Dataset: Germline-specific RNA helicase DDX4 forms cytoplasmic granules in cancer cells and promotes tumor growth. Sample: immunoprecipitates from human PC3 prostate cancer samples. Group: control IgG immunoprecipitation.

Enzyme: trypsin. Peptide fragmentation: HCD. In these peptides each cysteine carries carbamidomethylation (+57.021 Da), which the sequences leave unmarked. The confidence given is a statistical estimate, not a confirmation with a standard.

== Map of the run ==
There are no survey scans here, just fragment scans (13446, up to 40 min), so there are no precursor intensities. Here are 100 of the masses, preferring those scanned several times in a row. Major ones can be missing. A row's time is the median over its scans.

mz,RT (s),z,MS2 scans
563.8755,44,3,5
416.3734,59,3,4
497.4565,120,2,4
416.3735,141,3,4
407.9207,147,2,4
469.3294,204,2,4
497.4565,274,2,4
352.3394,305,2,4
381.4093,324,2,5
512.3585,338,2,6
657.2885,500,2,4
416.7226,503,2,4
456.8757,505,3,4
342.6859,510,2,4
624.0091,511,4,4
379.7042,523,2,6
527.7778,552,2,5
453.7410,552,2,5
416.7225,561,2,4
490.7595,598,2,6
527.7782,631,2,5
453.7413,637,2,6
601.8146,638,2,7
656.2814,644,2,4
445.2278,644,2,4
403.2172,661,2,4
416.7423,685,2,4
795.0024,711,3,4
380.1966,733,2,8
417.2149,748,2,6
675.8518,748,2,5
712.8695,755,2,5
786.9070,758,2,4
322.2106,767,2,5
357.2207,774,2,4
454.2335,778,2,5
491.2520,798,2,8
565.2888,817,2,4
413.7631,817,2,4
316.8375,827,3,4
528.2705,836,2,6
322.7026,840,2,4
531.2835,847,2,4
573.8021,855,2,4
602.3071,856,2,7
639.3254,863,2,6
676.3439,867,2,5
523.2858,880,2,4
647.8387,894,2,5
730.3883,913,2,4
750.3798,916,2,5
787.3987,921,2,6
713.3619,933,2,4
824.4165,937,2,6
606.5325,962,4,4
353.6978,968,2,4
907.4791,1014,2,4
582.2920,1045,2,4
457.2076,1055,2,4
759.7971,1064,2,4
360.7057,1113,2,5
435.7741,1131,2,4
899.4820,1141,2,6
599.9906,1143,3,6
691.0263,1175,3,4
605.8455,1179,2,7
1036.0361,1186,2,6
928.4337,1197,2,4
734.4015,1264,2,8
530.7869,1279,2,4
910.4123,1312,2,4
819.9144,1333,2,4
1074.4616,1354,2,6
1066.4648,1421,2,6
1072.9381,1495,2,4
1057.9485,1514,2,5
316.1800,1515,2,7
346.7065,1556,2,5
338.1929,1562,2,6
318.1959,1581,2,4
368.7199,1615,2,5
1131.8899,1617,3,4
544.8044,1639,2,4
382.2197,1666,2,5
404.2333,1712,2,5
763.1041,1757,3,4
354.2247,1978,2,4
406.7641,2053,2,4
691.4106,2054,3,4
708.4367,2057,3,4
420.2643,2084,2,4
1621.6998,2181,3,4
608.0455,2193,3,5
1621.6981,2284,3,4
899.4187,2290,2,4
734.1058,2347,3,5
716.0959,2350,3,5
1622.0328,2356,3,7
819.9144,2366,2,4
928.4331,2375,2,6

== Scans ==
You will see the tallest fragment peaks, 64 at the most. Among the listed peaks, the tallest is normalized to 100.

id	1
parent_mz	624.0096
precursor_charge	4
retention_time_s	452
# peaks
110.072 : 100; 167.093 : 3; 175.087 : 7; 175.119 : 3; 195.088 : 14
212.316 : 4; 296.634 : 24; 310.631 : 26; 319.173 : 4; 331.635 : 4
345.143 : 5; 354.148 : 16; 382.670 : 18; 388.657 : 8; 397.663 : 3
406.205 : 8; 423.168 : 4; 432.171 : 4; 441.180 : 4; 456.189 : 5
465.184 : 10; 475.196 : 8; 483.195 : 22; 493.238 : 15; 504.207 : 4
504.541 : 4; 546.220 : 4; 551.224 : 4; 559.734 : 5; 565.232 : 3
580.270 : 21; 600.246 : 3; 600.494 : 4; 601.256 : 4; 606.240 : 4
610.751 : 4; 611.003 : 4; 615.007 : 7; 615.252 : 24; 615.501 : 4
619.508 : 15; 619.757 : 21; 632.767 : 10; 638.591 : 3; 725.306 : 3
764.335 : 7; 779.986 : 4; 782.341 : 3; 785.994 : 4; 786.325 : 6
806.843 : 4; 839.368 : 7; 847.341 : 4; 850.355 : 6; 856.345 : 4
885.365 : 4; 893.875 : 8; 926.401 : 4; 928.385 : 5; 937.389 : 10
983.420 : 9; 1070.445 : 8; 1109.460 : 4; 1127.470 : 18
Ranked matches:
- HGSGSGHSSSYGQHGSGSGW[Oxidation]SSSSGR (highly likely)
From: Hornerin (HRNR, Q86YZ3), a common contaminant
What each peak is: Imm-H = 110.072, b7(2+) = 310.631, b13(2+) = 615.252, b6 = 483.195, y6 = 580.270, prec-NH3(4+) = 619.757, y7-H2O(2+) = 382.670, y12 = 1127.470, b8(2+) = 354.148, y5 = 493.238, prec-H2O(4+) = 619.508, b2 = 195.088, y19(2+) = 937.389, y13(2+) = 632.767, b6-H2O = 465.184, y10 = 983.420, y11 = 1070.445, b9-H2O(2+) = 388.657, y4 = 406.205, y18(2+) = 893.875, b15(3+) = 475.196, y8 = 839.368, y7-H2O = 764.335, y25(3+) M+1 = 786.325, y17(2+) = 850.355, y19-H2O(2+) = 928.385, b14(3+) = 456.189, b8-H2O(2+) = 345.143, b19(2+) = 856.345, y18-NH3(2+) = 885.365, b13-H2O(2+) = 606.240, b10(2+) = 441.180, b10-H2O(2+) = 432.171, y9 = 926.401, b16(3+) M+1 = 504.541, b19-H2O(2+) = 847.341, y25(3+) = 785.994, y3 = 319.173, y12-H2O = 1109.460, b12(2+) = 551.224, b16(3+) = 504.207, y16(2+) = 806.843, y7 = 782.341, b9(2+) = 397.663, y1 = 175.119, y15(2+) = 725.306, b20(3+) = 638.591, a2 = 167.093

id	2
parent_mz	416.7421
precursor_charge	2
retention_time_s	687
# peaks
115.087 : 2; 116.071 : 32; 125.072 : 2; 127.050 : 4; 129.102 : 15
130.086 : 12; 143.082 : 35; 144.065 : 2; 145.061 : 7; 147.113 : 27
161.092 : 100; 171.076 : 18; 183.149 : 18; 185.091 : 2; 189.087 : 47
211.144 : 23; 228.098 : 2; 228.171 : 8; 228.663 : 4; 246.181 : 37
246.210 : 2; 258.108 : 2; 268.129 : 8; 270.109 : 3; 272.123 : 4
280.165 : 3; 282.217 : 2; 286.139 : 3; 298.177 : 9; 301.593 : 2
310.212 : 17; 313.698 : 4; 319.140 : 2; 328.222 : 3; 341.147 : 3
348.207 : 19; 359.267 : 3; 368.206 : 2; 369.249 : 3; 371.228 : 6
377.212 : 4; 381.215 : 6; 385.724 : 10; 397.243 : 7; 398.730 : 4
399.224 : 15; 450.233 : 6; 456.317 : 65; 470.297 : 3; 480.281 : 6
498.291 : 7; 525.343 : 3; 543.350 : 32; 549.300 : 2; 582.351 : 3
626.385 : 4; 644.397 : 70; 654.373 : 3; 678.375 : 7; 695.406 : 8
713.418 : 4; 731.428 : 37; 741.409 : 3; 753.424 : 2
Ranked matches:
- TSTSPIVK (almost certain)
What each peak is: a2 = 161.092, y6 = 644.397, y4 = 456.317, b2 = 189.087, y7 = 731.428, y2 = 246.181, y5 = 543.350, y1 = 147.113, PI internal = 211.144, b2-H2O = 171.076, PI-CO internal = 183.149, PIV internal = 310.212, TSPI internal = 399.224, y1-H2O = 129.102, y1-NH3 = 130.086, SPI internal = 298.177, y2-H2O = 228.171, TSP-H2O internal = 268.129, SPIV internal = 397.243, b3-H2O = 272.123, y6-H2O = 626.385, y7-H2O = 713.418, y6-H2O(2+) = 313.698, y4(2+) = 228.663, y5-H2O = 525.343, TSP internal = 286.139, y3 = 359.267, SPI-H2O internal = 280.165, SP internal = 185.091

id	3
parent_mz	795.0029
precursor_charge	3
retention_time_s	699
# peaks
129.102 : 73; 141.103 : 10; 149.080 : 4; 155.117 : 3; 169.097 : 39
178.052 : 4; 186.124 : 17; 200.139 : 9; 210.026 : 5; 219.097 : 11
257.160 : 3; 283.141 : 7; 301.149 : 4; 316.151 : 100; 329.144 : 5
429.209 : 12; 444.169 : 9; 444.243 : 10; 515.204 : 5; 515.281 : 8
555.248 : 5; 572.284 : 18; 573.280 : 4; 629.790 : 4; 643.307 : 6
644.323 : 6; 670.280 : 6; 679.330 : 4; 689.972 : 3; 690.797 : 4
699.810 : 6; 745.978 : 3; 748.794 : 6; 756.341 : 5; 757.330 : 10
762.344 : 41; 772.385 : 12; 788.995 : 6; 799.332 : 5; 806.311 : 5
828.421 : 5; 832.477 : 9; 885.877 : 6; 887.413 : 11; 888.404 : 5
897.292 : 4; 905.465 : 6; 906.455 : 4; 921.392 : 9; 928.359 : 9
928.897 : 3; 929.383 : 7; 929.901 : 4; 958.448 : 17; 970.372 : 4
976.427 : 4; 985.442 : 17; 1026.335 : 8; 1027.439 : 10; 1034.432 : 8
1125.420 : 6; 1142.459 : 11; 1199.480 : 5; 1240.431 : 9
Ranked matches:
- KGAGDGS[Phospho]DEEVDGKADGAEAKPAE (highly likely)
From: Myosin-9 (MYH9, P35579)
What each peak is: y3 = 316.151, prec-H3PO4(3+) = 762.344, b2-NH3 = 169.097, y12(2+) = 572.284, b21-H3PO4(2+) = 985.442, b2 = 186.124, y10 = 958.448, y8 = 772.385, b5 = 429.209, y2 = 219.097, y9 = 887.413, b12-H3PO4 = 1142.459, b16-H3PO4(2+) = 757.330, b11-H3PO4 = 1027.439, y4 = 444.243, b20-H3PO4(2+) = 921.392, KA internal = 200.139, b12 = 1240.431, b10-H3PO4 = 928.359, b10 = 1026.335, y5 = 515.281, b21(2+) = 1034.432, b15-H3PO4(2+) = 699.810, prec-H2O(3+) = 788.995, b11 = 1125.420, b8-H3PO4 = 670.280, y6 = 644.323, b19-H3PO4(2+) = 885.877, b15(2+) = 748.794, GAEA internal = 329.144, b7-H3PO4 = 555.248, b9-H3PO4 = 799.332, b16(2+) = 806.311, b13-H3PO4 = 1199.480, y14(2+) = 679.330, DGK internal = 301.149, b9 = 897.292, y13(2+) = 629.790, b20(2+) = 970.372, b4-NH3(2+) = 149.080, y19-H3PO4(2+) = 928.897, b3 = 257.160

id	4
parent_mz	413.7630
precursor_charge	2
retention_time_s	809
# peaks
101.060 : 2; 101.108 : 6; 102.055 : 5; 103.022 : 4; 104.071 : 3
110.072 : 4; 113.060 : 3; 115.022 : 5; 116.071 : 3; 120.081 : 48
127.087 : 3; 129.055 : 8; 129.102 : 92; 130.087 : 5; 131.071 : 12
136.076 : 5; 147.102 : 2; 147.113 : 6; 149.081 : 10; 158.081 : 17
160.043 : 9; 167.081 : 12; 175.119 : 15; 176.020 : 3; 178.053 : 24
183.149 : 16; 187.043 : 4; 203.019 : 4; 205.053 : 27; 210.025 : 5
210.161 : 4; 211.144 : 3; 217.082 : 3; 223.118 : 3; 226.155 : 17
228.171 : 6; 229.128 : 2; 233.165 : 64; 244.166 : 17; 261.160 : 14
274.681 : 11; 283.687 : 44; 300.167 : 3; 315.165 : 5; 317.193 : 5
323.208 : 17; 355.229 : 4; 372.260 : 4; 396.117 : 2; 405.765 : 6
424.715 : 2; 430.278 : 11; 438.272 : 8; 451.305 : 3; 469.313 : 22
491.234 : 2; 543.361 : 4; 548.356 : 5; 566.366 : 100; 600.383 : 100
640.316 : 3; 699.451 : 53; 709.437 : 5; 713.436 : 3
Ranked matches:
- IFPPKPK (more likely than not)
- LFPPKPK (less likely)
What each peak is (first sequence): y5 = 566.366, y1-H2O = 129.102, a2 = 233.165, Imm-F = 120.081, y5(2+) = 283.687, y4 = 469.313, y2-H2O = 226.155, y2 = 244.166, PPK internal = 323.208, b2 = 261.160, Imm-K = 101.108, y1 = 147.113, y1-NH3 = 130.087, y3 = 372.260, y6 = 713.436, y4-H2O = 451.305

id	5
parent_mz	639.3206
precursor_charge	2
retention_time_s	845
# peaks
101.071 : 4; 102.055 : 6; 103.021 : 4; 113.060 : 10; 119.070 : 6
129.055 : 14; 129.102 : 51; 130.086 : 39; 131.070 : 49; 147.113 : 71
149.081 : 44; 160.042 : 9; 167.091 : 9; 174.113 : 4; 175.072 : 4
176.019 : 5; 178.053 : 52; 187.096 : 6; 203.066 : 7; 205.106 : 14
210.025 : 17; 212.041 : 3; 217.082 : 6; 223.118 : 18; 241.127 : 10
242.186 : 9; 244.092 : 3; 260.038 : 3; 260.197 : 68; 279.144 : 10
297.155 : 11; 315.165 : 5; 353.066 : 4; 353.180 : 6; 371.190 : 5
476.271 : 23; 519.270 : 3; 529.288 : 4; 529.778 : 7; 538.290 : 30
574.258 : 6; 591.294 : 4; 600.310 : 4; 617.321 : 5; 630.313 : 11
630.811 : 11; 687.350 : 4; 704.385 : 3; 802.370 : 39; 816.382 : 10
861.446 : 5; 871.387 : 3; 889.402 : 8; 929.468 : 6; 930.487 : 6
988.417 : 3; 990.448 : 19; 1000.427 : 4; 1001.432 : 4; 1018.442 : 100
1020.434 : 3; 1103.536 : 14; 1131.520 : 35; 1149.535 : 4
Ranked matches:
- SDQSRLDSELK (almost certain)
From: Keratin, type II cytoskeletal 1 (KRT1, P04264) (or a close relative), a common contaminant
What each peak is: b9 = 1018.442, y1 = 147.113, y2 = 260.197, y1-H2O = 129.102, b7 = 802.370, y1-NH3 = 130.086, b10 = 1131.520, y9(2+) = 538.290, y4 = 476.271, a9 = 990.448, a10 = 1103.536, prec-NH3(2+) = 630.811, prec-H2O(2+) = 630.313, y2-H2O = 242.186, b8 = 889.402, b2 = 203.066, y9-NH3(2+) = 529.778, b5 = 574.258, y8-NH3 = 930.487, SE internal = 217.082, Imm-E = 102.055, b9-H2O M+1 = 1001.432, Imm-Q = 101.071, a2 = 175.072, y5 = 591.294, b9-H2O = 1000.427, y9-H2O(2+) = 529.288, DQ internal = 244.092, b8-H2O = 871.387, y6 = 704.385

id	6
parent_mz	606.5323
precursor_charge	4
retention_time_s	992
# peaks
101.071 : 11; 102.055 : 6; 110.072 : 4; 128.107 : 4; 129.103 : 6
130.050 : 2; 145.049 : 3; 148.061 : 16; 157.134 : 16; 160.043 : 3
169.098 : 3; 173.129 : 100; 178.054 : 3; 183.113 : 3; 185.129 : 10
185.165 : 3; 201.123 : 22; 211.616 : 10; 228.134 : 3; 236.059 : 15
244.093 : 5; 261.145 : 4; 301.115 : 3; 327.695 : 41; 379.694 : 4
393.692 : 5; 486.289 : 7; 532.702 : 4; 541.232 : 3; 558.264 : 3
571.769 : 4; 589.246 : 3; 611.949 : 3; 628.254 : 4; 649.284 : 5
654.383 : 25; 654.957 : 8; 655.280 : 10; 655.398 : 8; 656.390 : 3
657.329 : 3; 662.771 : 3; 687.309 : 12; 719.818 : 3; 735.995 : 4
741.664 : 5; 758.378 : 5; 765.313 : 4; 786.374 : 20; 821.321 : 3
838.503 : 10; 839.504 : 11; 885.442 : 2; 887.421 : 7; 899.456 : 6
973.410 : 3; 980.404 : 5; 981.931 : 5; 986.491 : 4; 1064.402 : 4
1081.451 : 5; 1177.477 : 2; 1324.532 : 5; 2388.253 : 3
Ranked matches:
- TVETRDGQVINETSQHHDDLE (almost certain)
From: Vimentin (VIM, P08670)
What each peak is: a2 = 173.129, b2 = 201.123, y1 = 148.061, Imm-Q = 101.071, b8 = 887.421, Imm-E = 102.055, y11 = 1324.532, y8 = 980.404, y9 = 1081.451, y19(3+) = 741.664, y2 = 261.145, y6 = 765.313, y5 = 628.254, b9 = 986.491, Imm-H = 110.072, y11(2+) = 662.771, y9(2+) = 541.232, b2-H2O = 183.113, DGQ internal = 301.115, y1-H2O = 130.050

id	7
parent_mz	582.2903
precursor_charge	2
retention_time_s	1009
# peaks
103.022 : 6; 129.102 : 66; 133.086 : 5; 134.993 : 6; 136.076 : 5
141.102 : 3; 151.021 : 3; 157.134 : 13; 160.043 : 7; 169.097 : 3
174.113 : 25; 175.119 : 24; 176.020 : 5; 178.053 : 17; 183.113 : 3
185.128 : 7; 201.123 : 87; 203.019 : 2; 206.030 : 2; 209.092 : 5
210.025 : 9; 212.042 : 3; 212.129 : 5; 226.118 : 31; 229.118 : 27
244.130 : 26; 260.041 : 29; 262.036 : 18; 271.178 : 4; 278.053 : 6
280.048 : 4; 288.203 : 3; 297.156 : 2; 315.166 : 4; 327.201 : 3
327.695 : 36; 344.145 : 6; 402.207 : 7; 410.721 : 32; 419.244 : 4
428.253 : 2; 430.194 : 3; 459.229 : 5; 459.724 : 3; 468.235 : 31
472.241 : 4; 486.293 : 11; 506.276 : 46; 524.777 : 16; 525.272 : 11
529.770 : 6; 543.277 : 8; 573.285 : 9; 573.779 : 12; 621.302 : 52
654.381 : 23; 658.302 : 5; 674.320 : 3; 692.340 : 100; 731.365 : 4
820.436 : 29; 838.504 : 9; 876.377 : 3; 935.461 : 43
Ranked matches:
- DLDKADSMIR (almost certain)
From: Plectin (PLEC, Q15149)
What each peak is: y6 = 692.340, a2 = 201.123, y5 = 621.302, y4 = 506.276, y8 = 935.461, y7(2+) = 410.721, y8(2+) = 468.235, y7 = 820.436, b2 = 229.118, DK internal = 244.130, y1 = 175.119, y9(2+) = 524.777, prec-NH3(2+) = 573.779, b5-H2O = 525.272, prec-H2O(2+) = 573.285, b5 = 543.277, y7-NH3(2+) = 402.207, b3 = 344.145, y8-H2O(2+) = 459.229, b6 = 658.302, b4 = 472.241, y3 = 419.244, y2-NH3 = 271.178, DKA internal = 315.166, y8-NH3(2+) = 459.724, DKAD internal = 430.194, y2 = 288.203, b8 = 876.377, LDKA internal = 428.253

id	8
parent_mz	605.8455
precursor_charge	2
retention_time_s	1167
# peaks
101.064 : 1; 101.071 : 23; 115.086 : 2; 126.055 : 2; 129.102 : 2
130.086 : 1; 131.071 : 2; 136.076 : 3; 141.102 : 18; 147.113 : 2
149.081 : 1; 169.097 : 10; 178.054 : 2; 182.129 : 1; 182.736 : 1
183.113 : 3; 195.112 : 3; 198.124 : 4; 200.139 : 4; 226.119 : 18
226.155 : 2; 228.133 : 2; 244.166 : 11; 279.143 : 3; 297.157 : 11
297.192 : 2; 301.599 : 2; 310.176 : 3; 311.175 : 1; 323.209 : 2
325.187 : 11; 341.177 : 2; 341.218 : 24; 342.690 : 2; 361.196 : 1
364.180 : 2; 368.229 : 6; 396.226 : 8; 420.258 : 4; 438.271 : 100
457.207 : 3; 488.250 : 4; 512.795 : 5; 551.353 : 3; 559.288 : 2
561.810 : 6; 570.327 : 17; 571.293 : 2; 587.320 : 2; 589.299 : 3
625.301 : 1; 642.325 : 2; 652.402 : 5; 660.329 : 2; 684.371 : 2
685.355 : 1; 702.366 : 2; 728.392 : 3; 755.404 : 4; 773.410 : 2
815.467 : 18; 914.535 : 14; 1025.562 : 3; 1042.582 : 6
Ranked matches:
- APQVYTIPPPK (almost certain)
What each peak is: y4 = 438.271, y3 = 341.218, Imm-Q = 101.071, PQ internal = 226.119, a2 = 141.102, y7 = 815.467, y10(2+) = 570.327, y8 = 914.535, PQV internal = 325.187, y2 = 244.166, b3 = 297.157, b2 = 169.097, b4 = 396.226, a4 = 368.229, y10-NH3(2+) = 561.810, y9-H2O(2+) = 512.795, y6 = 652.402, PQVY internal = 488.250, b7-H2O = 755.404, QV-CO internal = 200.139, PQ-CO internal = 198.124, y4-H2O = 420.258, Imm-Y = 136.076, PP internal = 195.112, y5 = 551.353, y9-NH3 = 1025.562, PQVYT internal = 589.299, b3-H2O = 279.143, QV internal = 228.133, b6 = 660.329, y3-H2O = 323.209, b6-H2O = 642.325, y1 = 147.113, y1-H2O = 129.102, b5 = 559.288, y2-H2O = 226.155, y1-NH3 = 130.086

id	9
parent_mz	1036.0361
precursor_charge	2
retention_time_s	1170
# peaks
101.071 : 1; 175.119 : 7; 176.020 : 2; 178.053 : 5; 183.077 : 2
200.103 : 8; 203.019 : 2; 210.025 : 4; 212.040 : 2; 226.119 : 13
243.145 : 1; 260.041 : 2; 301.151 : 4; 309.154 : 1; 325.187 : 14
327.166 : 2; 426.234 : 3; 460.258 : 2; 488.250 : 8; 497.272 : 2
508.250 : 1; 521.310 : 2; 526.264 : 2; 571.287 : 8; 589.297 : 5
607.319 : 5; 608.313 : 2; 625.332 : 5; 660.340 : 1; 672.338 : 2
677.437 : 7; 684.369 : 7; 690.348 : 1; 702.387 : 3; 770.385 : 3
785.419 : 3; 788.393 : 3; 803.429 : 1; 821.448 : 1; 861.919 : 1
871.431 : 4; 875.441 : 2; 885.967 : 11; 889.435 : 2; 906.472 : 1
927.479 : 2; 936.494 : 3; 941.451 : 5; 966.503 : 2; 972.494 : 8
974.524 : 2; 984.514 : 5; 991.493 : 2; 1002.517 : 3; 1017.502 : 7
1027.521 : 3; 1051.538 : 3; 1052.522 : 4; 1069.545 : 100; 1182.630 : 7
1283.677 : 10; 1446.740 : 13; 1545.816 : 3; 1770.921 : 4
Ranked matches:
- AQTPQVYTIPPPREQMSK (almost certain)
What each peak is: y9 = 1069.545, PQV internal = 325.187, PQ internal = 226.119, y12 = 1446.740, y15(2+) = 885.967, y11 = 1283.677, PQVY internal = 488.250, b2 = 200.103, y8 = 972.494, y10 = 1182.630, PQVYT internal = 589.297, b9-H2O = 984.514, b6-H2O = 607.319, b6 = 625.332, y9-NH3 = 1052.522, b3 = 301.151, y15 = 1770.921, b8-H2O = 871.431, TPQV internal = 426.234, b9 = 1002.517, prec-NH3(2+) = 1027.521, PQVYTI internal = 702.387, y13 = 1545.816, b7-H2O = 770.385, b7 = 788.393, y9-H2O = 1051.538, y16(2+) = 936.494, y7 = 875.441, PPREQ internal = 608.313, b8 = 889.435, QTP internal = 327.166, b2-NH3 = 183.077, y16-H2O(2+) = 927.479, b5 = 526.264, b5-H2O = 508.250, Imm-Q = 101.071, QTP-H2O internal = 309.154

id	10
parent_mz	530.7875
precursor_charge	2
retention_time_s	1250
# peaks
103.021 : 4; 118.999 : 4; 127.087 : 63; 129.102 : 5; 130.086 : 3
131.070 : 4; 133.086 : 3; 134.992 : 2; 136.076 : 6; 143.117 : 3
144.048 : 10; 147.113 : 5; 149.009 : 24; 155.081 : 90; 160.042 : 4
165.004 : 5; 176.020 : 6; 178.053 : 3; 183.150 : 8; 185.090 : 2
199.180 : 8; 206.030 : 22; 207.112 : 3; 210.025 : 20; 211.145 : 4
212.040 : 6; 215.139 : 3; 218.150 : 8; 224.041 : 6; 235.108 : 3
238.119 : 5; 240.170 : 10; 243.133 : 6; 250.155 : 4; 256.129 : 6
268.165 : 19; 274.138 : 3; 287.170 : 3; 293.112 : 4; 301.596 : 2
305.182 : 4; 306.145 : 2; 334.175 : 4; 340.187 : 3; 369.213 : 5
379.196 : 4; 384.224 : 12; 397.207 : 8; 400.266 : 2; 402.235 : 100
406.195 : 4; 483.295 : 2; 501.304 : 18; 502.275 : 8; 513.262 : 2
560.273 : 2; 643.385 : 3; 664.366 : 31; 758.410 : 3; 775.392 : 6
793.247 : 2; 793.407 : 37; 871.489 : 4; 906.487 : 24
Ranked matches:
- GPLEYVPSAK (almost certain)
From: Major vault protein (MVP, Q14764)
What each peak is: y4 = 402.235, b2 = 155.081, a2 = 127.087, y7 = 793.407, y6 = 664.366, y8 = 906.487, b3 = 268.165, y5 = 501.304, y4-H2O = 384.224, a3 = 240.170, b4 = 397.207, y2 = 218.150, PL-CO internal = 183.150, y9(2+) = 502.275, Imm-Y = 136.076, LE internal = 243.133, PSA internal = 256.129, y7-H2O = 775.392, PSA-H2O internal = 238.119, a4 = 369.213, y1-H2O = 129.102, y1 = 147.113, b3-H2O = 250.155, y3 = 305.182, EY internal = 293.112, LEY internal = 406.195, PL internal = 211.145, b4-H2O = 379.196, PLE internal = 340.187, y3-H2O = 287.170, y1-NH3 = 130.086, LE-CO internal = 215.139, y5-H2O = 483.295, b5 = 560.273, PS internal = 185.090

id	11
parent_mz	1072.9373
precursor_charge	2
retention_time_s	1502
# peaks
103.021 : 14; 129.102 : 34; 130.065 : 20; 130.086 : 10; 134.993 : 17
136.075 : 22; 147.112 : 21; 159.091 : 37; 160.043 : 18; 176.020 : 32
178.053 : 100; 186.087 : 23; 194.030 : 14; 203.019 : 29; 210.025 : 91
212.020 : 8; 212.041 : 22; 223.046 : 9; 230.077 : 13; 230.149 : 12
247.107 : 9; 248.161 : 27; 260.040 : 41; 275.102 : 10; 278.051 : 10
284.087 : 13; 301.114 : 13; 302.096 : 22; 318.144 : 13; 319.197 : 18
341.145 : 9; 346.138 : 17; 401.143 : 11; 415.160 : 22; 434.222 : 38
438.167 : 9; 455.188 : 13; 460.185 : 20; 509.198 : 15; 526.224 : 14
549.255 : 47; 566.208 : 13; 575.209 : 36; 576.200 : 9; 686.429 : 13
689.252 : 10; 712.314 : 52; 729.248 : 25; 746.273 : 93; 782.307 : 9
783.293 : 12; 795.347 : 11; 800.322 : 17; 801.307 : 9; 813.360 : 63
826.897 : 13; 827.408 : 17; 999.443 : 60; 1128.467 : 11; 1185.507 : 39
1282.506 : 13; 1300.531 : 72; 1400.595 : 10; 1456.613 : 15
Ranked matches:
- [Gln->pyro-Glu]-QYANDNGVDGEWTYDDATK (almost certain)
From: Immunoglobulin G-binding protein G (spg, P06654, Streptococcus sp.), a common contaminant
What each peak is: b7 = 746.273, y11 = 1300.531, y7 = 813.360, y8 = 999.443, y6 = 712.314, y5 = 549.255, y10 = 1185.507, y4 = 434.222, Imm-W = 159.091, b5 = 575.209, y1-H2O = 129.102, y2 = 248.161, b7-NH3 = 729.248, AN internal = 186.087, DGE internal = 302.096, Imm-Y = 136.075, y1 = 147.112, b4 = 460.185, y3 = 319.197, b3 = 346.138, y13 = 1456.613, AND internal = 301.114, DGE-H2O internal = 284.087, y11-H2O = 1282.506, ND internal = 230.077, a3 = 318.144, y2-H2O = 230.149, y7-H2O = 795.347, NDNG internal = 401.143, y9 = 1128.467, b6 = 689.252, y1-NH3 = 130.086, b2 = 275.102, a2 = 247.107

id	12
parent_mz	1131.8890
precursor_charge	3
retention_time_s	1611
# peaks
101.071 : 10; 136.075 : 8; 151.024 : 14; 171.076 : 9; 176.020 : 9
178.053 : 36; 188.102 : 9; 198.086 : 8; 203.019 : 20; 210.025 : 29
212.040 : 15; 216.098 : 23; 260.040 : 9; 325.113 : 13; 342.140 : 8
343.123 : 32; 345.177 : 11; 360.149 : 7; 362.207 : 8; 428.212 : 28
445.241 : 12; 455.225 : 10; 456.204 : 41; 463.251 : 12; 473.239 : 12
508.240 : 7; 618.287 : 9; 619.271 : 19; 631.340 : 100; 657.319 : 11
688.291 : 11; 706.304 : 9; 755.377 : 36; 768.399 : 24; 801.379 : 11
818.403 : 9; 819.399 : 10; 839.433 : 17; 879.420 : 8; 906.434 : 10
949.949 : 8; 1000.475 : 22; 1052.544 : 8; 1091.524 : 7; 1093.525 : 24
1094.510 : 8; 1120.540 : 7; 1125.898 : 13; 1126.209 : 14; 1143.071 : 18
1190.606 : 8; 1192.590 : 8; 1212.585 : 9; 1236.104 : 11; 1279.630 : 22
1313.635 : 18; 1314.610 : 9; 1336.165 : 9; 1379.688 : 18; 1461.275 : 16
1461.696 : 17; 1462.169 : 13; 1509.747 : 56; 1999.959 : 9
Ranked matches:
- QSSGLYSLSSVVSVTSSSQPVTCNVAHPATNTK (almost certain)
What each peak is: y6 = 631.340, y14 = 1509.747, b5-NH3 = 456.204, y14(2+) = 755.377, b4-NH3 = 343.123, y7 = 768.399, y21(2+) = 1093.525, b2 = 216.098, y25(2+) = 1279.630, y19(2+) = 1000.475, b6-NH3 = 619.271, y22(2+) = 1143.071, y27(2+) = 1379.688, y12 = 1313.635, y8 = 839.433, prec-NH3(3+) = 1126.209, prec-H2O(3+) = 1125.898, b5 = 473.239, y4-H2O = 445.241, y4 = 463.251, y3-NH3 = 345.177, y12(2+) = 657.319, y24(2+) = 1236.104, b5-H2O = 455.225, a1 = 101.071, y15(2+) = 819.399, y17(2+) = 906.434, y19 = 1999.959, b7-NH3 = 706.304, y11 = 1212.585, b6-H2O = 618.287, y26(2+) = 1336.165, a2 = 188.102, b8-H2O = 818.403, y10 = 1052.544, b12-H2O = 1190.606, y23(2+) = 1192.590, b4-H2O = 342.140, Imm-Y = 136.075, b2-H2O = 198.086, y3 = 362.207, y18(2+) = 949.949, b4 = 360.149, b11-H2O = 1091.524

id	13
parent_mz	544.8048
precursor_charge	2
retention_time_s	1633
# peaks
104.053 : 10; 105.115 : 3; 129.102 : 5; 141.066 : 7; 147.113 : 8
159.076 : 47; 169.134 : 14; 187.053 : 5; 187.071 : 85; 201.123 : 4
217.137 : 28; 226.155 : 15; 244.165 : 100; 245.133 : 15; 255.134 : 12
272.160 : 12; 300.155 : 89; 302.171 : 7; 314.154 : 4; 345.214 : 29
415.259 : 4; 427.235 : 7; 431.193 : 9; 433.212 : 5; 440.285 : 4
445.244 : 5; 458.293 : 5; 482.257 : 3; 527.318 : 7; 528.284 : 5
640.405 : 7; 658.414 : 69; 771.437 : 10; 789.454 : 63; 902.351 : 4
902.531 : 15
Ranked matches:
- DALMISLTPK (almost certain)
What each peak is: y2 = 244.165, b3 = 300.155, b2 = 187.071, y6 = 658.414, y7 = 789.454, a2 = 159.076, y3 = 345.214, LM-CO internal = 217.137, LM internal = 245.133, y8 = 902.531, y2-H2O = 226.155, a3 = 272.160, Imm-M = 104.053, y7-H2O = 771.437, b4 = 431.193, y1 = 147.113, SLT internal = 302.171, y6-H2O = 640.405, y5-H2O = 527.318, y4 = 458.293, LMIS internal = 445.244, y1-H2O = 129.102, y4-H2O = 440.285, IS internal = 201.123

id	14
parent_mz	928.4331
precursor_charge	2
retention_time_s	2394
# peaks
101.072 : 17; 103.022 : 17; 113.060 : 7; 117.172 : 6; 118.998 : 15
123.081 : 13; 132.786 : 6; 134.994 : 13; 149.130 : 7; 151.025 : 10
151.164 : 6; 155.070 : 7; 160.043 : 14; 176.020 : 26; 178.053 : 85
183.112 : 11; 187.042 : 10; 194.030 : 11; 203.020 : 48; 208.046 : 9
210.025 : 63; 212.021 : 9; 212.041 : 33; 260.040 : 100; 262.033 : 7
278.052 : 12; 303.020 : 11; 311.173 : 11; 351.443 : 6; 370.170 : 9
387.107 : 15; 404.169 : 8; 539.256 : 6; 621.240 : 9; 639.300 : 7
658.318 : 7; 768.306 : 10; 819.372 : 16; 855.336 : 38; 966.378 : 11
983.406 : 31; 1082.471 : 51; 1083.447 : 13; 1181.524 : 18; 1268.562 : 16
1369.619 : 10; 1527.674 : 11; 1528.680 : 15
Ranked matches:
- VTQGTTSVVQSFNRGDC (almost certain)
What each peak is: y9 = 1082.471, y7 = 855.336, y8 = 983.406, y10 = 1181.524, Imm-Q = 101.072, y11 = 1268.562, y15-H2O(2+) = 819.372, y14 M+1 = 1528.680, b2-H2O = 183.112, b3-H2O = 311.173, y8-NH3 = 966.378, y14 = 1527.674, y12 = 1369.619, y6 = 768.306, y5 = 621.240

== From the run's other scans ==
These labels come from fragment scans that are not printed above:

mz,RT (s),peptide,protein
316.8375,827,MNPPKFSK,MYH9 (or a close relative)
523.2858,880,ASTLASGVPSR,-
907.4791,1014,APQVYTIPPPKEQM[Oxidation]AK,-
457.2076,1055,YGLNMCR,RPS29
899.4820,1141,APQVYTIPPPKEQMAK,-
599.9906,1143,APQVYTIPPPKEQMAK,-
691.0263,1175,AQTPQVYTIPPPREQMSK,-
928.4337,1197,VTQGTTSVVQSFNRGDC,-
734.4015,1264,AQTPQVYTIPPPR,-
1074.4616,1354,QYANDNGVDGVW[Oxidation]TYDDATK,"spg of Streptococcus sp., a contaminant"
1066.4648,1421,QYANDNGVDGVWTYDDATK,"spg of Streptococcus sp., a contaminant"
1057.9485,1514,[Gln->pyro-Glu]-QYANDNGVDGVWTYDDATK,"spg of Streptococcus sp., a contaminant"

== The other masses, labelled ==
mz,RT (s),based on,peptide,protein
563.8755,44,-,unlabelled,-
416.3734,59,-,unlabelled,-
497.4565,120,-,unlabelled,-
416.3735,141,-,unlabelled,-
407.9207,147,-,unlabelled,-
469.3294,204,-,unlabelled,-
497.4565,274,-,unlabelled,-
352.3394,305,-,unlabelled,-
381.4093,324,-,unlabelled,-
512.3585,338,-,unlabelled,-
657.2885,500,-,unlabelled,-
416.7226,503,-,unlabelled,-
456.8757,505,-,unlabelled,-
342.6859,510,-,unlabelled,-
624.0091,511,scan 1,HGSGSGHSSSYGQHGSGSGW[Oxidation]SSSSGR,"HRNR, a contaminant"
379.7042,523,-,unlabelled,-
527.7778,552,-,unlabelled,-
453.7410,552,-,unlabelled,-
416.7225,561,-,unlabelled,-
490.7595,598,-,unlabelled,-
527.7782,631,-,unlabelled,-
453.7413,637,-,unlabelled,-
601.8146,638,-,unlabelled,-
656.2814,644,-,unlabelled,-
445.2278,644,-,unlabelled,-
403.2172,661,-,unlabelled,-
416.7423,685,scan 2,TSTSPIVK,-
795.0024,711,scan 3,KGAGDGS[Phospho]DEEVDGKADGAEAKPAE,MYH9
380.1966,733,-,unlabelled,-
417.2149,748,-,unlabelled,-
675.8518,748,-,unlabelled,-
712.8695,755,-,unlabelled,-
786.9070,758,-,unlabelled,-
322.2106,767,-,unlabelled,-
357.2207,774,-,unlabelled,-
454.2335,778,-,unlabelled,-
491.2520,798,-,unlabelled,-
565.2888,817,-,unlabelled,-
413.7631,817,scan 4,IFPPKPK (I or L uncertain),-
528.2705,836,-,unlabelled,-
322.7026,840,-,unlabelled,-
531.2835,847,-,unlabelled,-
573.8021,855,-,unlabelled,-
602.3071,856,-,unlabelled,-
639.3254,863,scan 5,SDQSRLDSELK,"KRT1 (or a close relative), a contaminant"
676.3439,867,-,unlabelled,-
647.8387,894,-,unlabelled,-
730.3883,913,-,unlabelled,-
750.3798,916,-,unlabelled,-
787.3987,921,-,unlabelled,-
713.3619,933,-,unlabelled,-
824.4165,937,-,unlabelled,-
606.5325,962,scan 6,TVETRDGQVINETSQHHDDLE,VIM
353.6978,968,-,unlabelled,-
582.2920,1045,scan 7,DLDKADSMIR,PLEC
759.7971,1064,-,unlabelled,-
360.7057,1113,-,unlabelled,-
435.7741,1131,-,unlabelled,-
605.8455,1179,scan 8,APQVYTIPPPK,-
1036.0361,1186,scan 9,AQTPQVYTIPPPREQMSK,-
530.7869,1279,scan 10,GPLEYVPSAK,MVP
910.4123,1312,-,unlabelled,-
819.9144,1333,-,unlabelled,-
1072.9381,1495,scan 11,[Gln->pyro-Glu]-QYANDNGVDGEWTYDDATK,"spg of Streptococcus sp., a contaminant"
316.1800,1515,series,"probably an ethoxylated polymer, one of a series with steps of C2H4O",-
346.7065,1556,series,"probably an ethoxylated polymer, one of a series with steps of C2H4O",-
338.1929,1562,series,"probably an ethoxylated polymer, one of a series with steps of C2H4O",-
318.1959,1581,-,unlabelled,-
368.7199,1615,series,"probably an ethoxylated polymer, one of a series with steps of C2H4O",-
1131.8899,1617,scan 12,QSSGLYSLSSVVSVTSSSQPVTCNVAHPATNTK,-
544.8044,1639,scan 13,DALMISLTPK,-
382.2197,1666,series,"probably an ethoxylated polymer, one of a series with steps of C2H4O",-
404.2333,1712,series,"probably an ethoxylated polymer, one of a series with steps of C2H4O",-
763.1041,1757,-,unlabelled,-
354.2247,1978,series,"probably an ethoxylated polymer, one of a series with steps of C2H4O",-
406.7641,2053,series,"probably an ethoxylated polymer, one of a series with steps of C2H4O",-
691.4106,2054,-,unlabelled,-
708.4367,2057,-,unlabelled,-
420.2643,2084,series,"probably an ethoxylated polymer, one of a series with steps of C2H4O",-
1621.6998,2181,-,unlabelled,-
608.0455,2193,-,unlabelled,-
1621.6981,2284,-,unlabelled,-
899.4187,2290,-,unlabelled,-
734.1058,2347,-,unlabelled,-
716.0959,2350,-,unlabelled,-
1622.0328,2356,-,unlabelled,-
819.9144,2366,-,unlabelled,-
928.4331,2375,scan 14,VTQGTTSVVQSFNRGDC,-

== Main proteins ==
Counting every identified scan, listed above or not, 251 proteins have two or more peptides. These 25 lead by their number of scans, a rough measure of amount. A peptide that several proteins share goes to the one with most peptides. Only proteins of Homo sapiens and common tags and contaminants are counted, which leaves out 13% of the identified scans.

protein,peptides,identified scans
"Myosin-9 (MYH9, P35579)",185,359
"Plectin (PLEC, Q15149)",244,317
"Vimentin (VIM, P08670)",71,164
"Fibrillin-1 (FBN1, P35555)",80,138
"Immunoglobulin G-binding protein G (spg, P06654, Streptococcus sp.), a common contaminant",29,107
"Keratin, type II cytoskeletal 1 (KRT1, P04264), a common contaminant",51,96
"Trypsin (P00761, Sus scrofa), a common contaminant",15,79
"Hornerin (HRNR, Q86YZ3), a common contaminant",39,78
"Keratin, type I cytoskeletal 10 (KRT10, P13645), a common contaminant",39,77
"Actin, cytoplasmic 2 (ACTG1, P63261)",27,62
"Keratin, type II cytoskeletal 2 epidermal (KRT2, P35908), a common contaminant",37,60
"LIM domain only protein 7 (LMO7, Q8WWI1)",38,49
"Isoform 2 of Tropomyosin alpha-3 chain (TPM3, P06753-2)",30,45
"Keratin, type I cytoskeletal 9 (KRT9, P35527), a common contaminant",18,38
"Filaggrin-2 (FLG2, Q5D862), a common contaminant",27,35
"Myosin-10 (MYH10, P35580)",29,34
"Keratin, type I cytoskeletal 14 (KRT14, P02533), a common contaminant",22,32
"Fibrillin-2 (FBN2, P35556)",27,31
"Keratin, type II cytoskeletal 5 (KRT5, P13647), a common contaminant",20,27
"Desmoplakin (DSP, P15924)",23,26
"Unconventional myosin-Ic (MYO1C, O00159)",22,25
"Keratin, type II cytoskeletal 75 (KRT75, O95678), a common contaminant",16,24
"Keratin, type I cytoskeletal 19 (KRT19, P08727)",15,21
"Histone H3.1 (H3C1, P68431) (or a close relative)",9,21
"Collagen alpha-1(I) chain (COL1A1, P02452)",12,20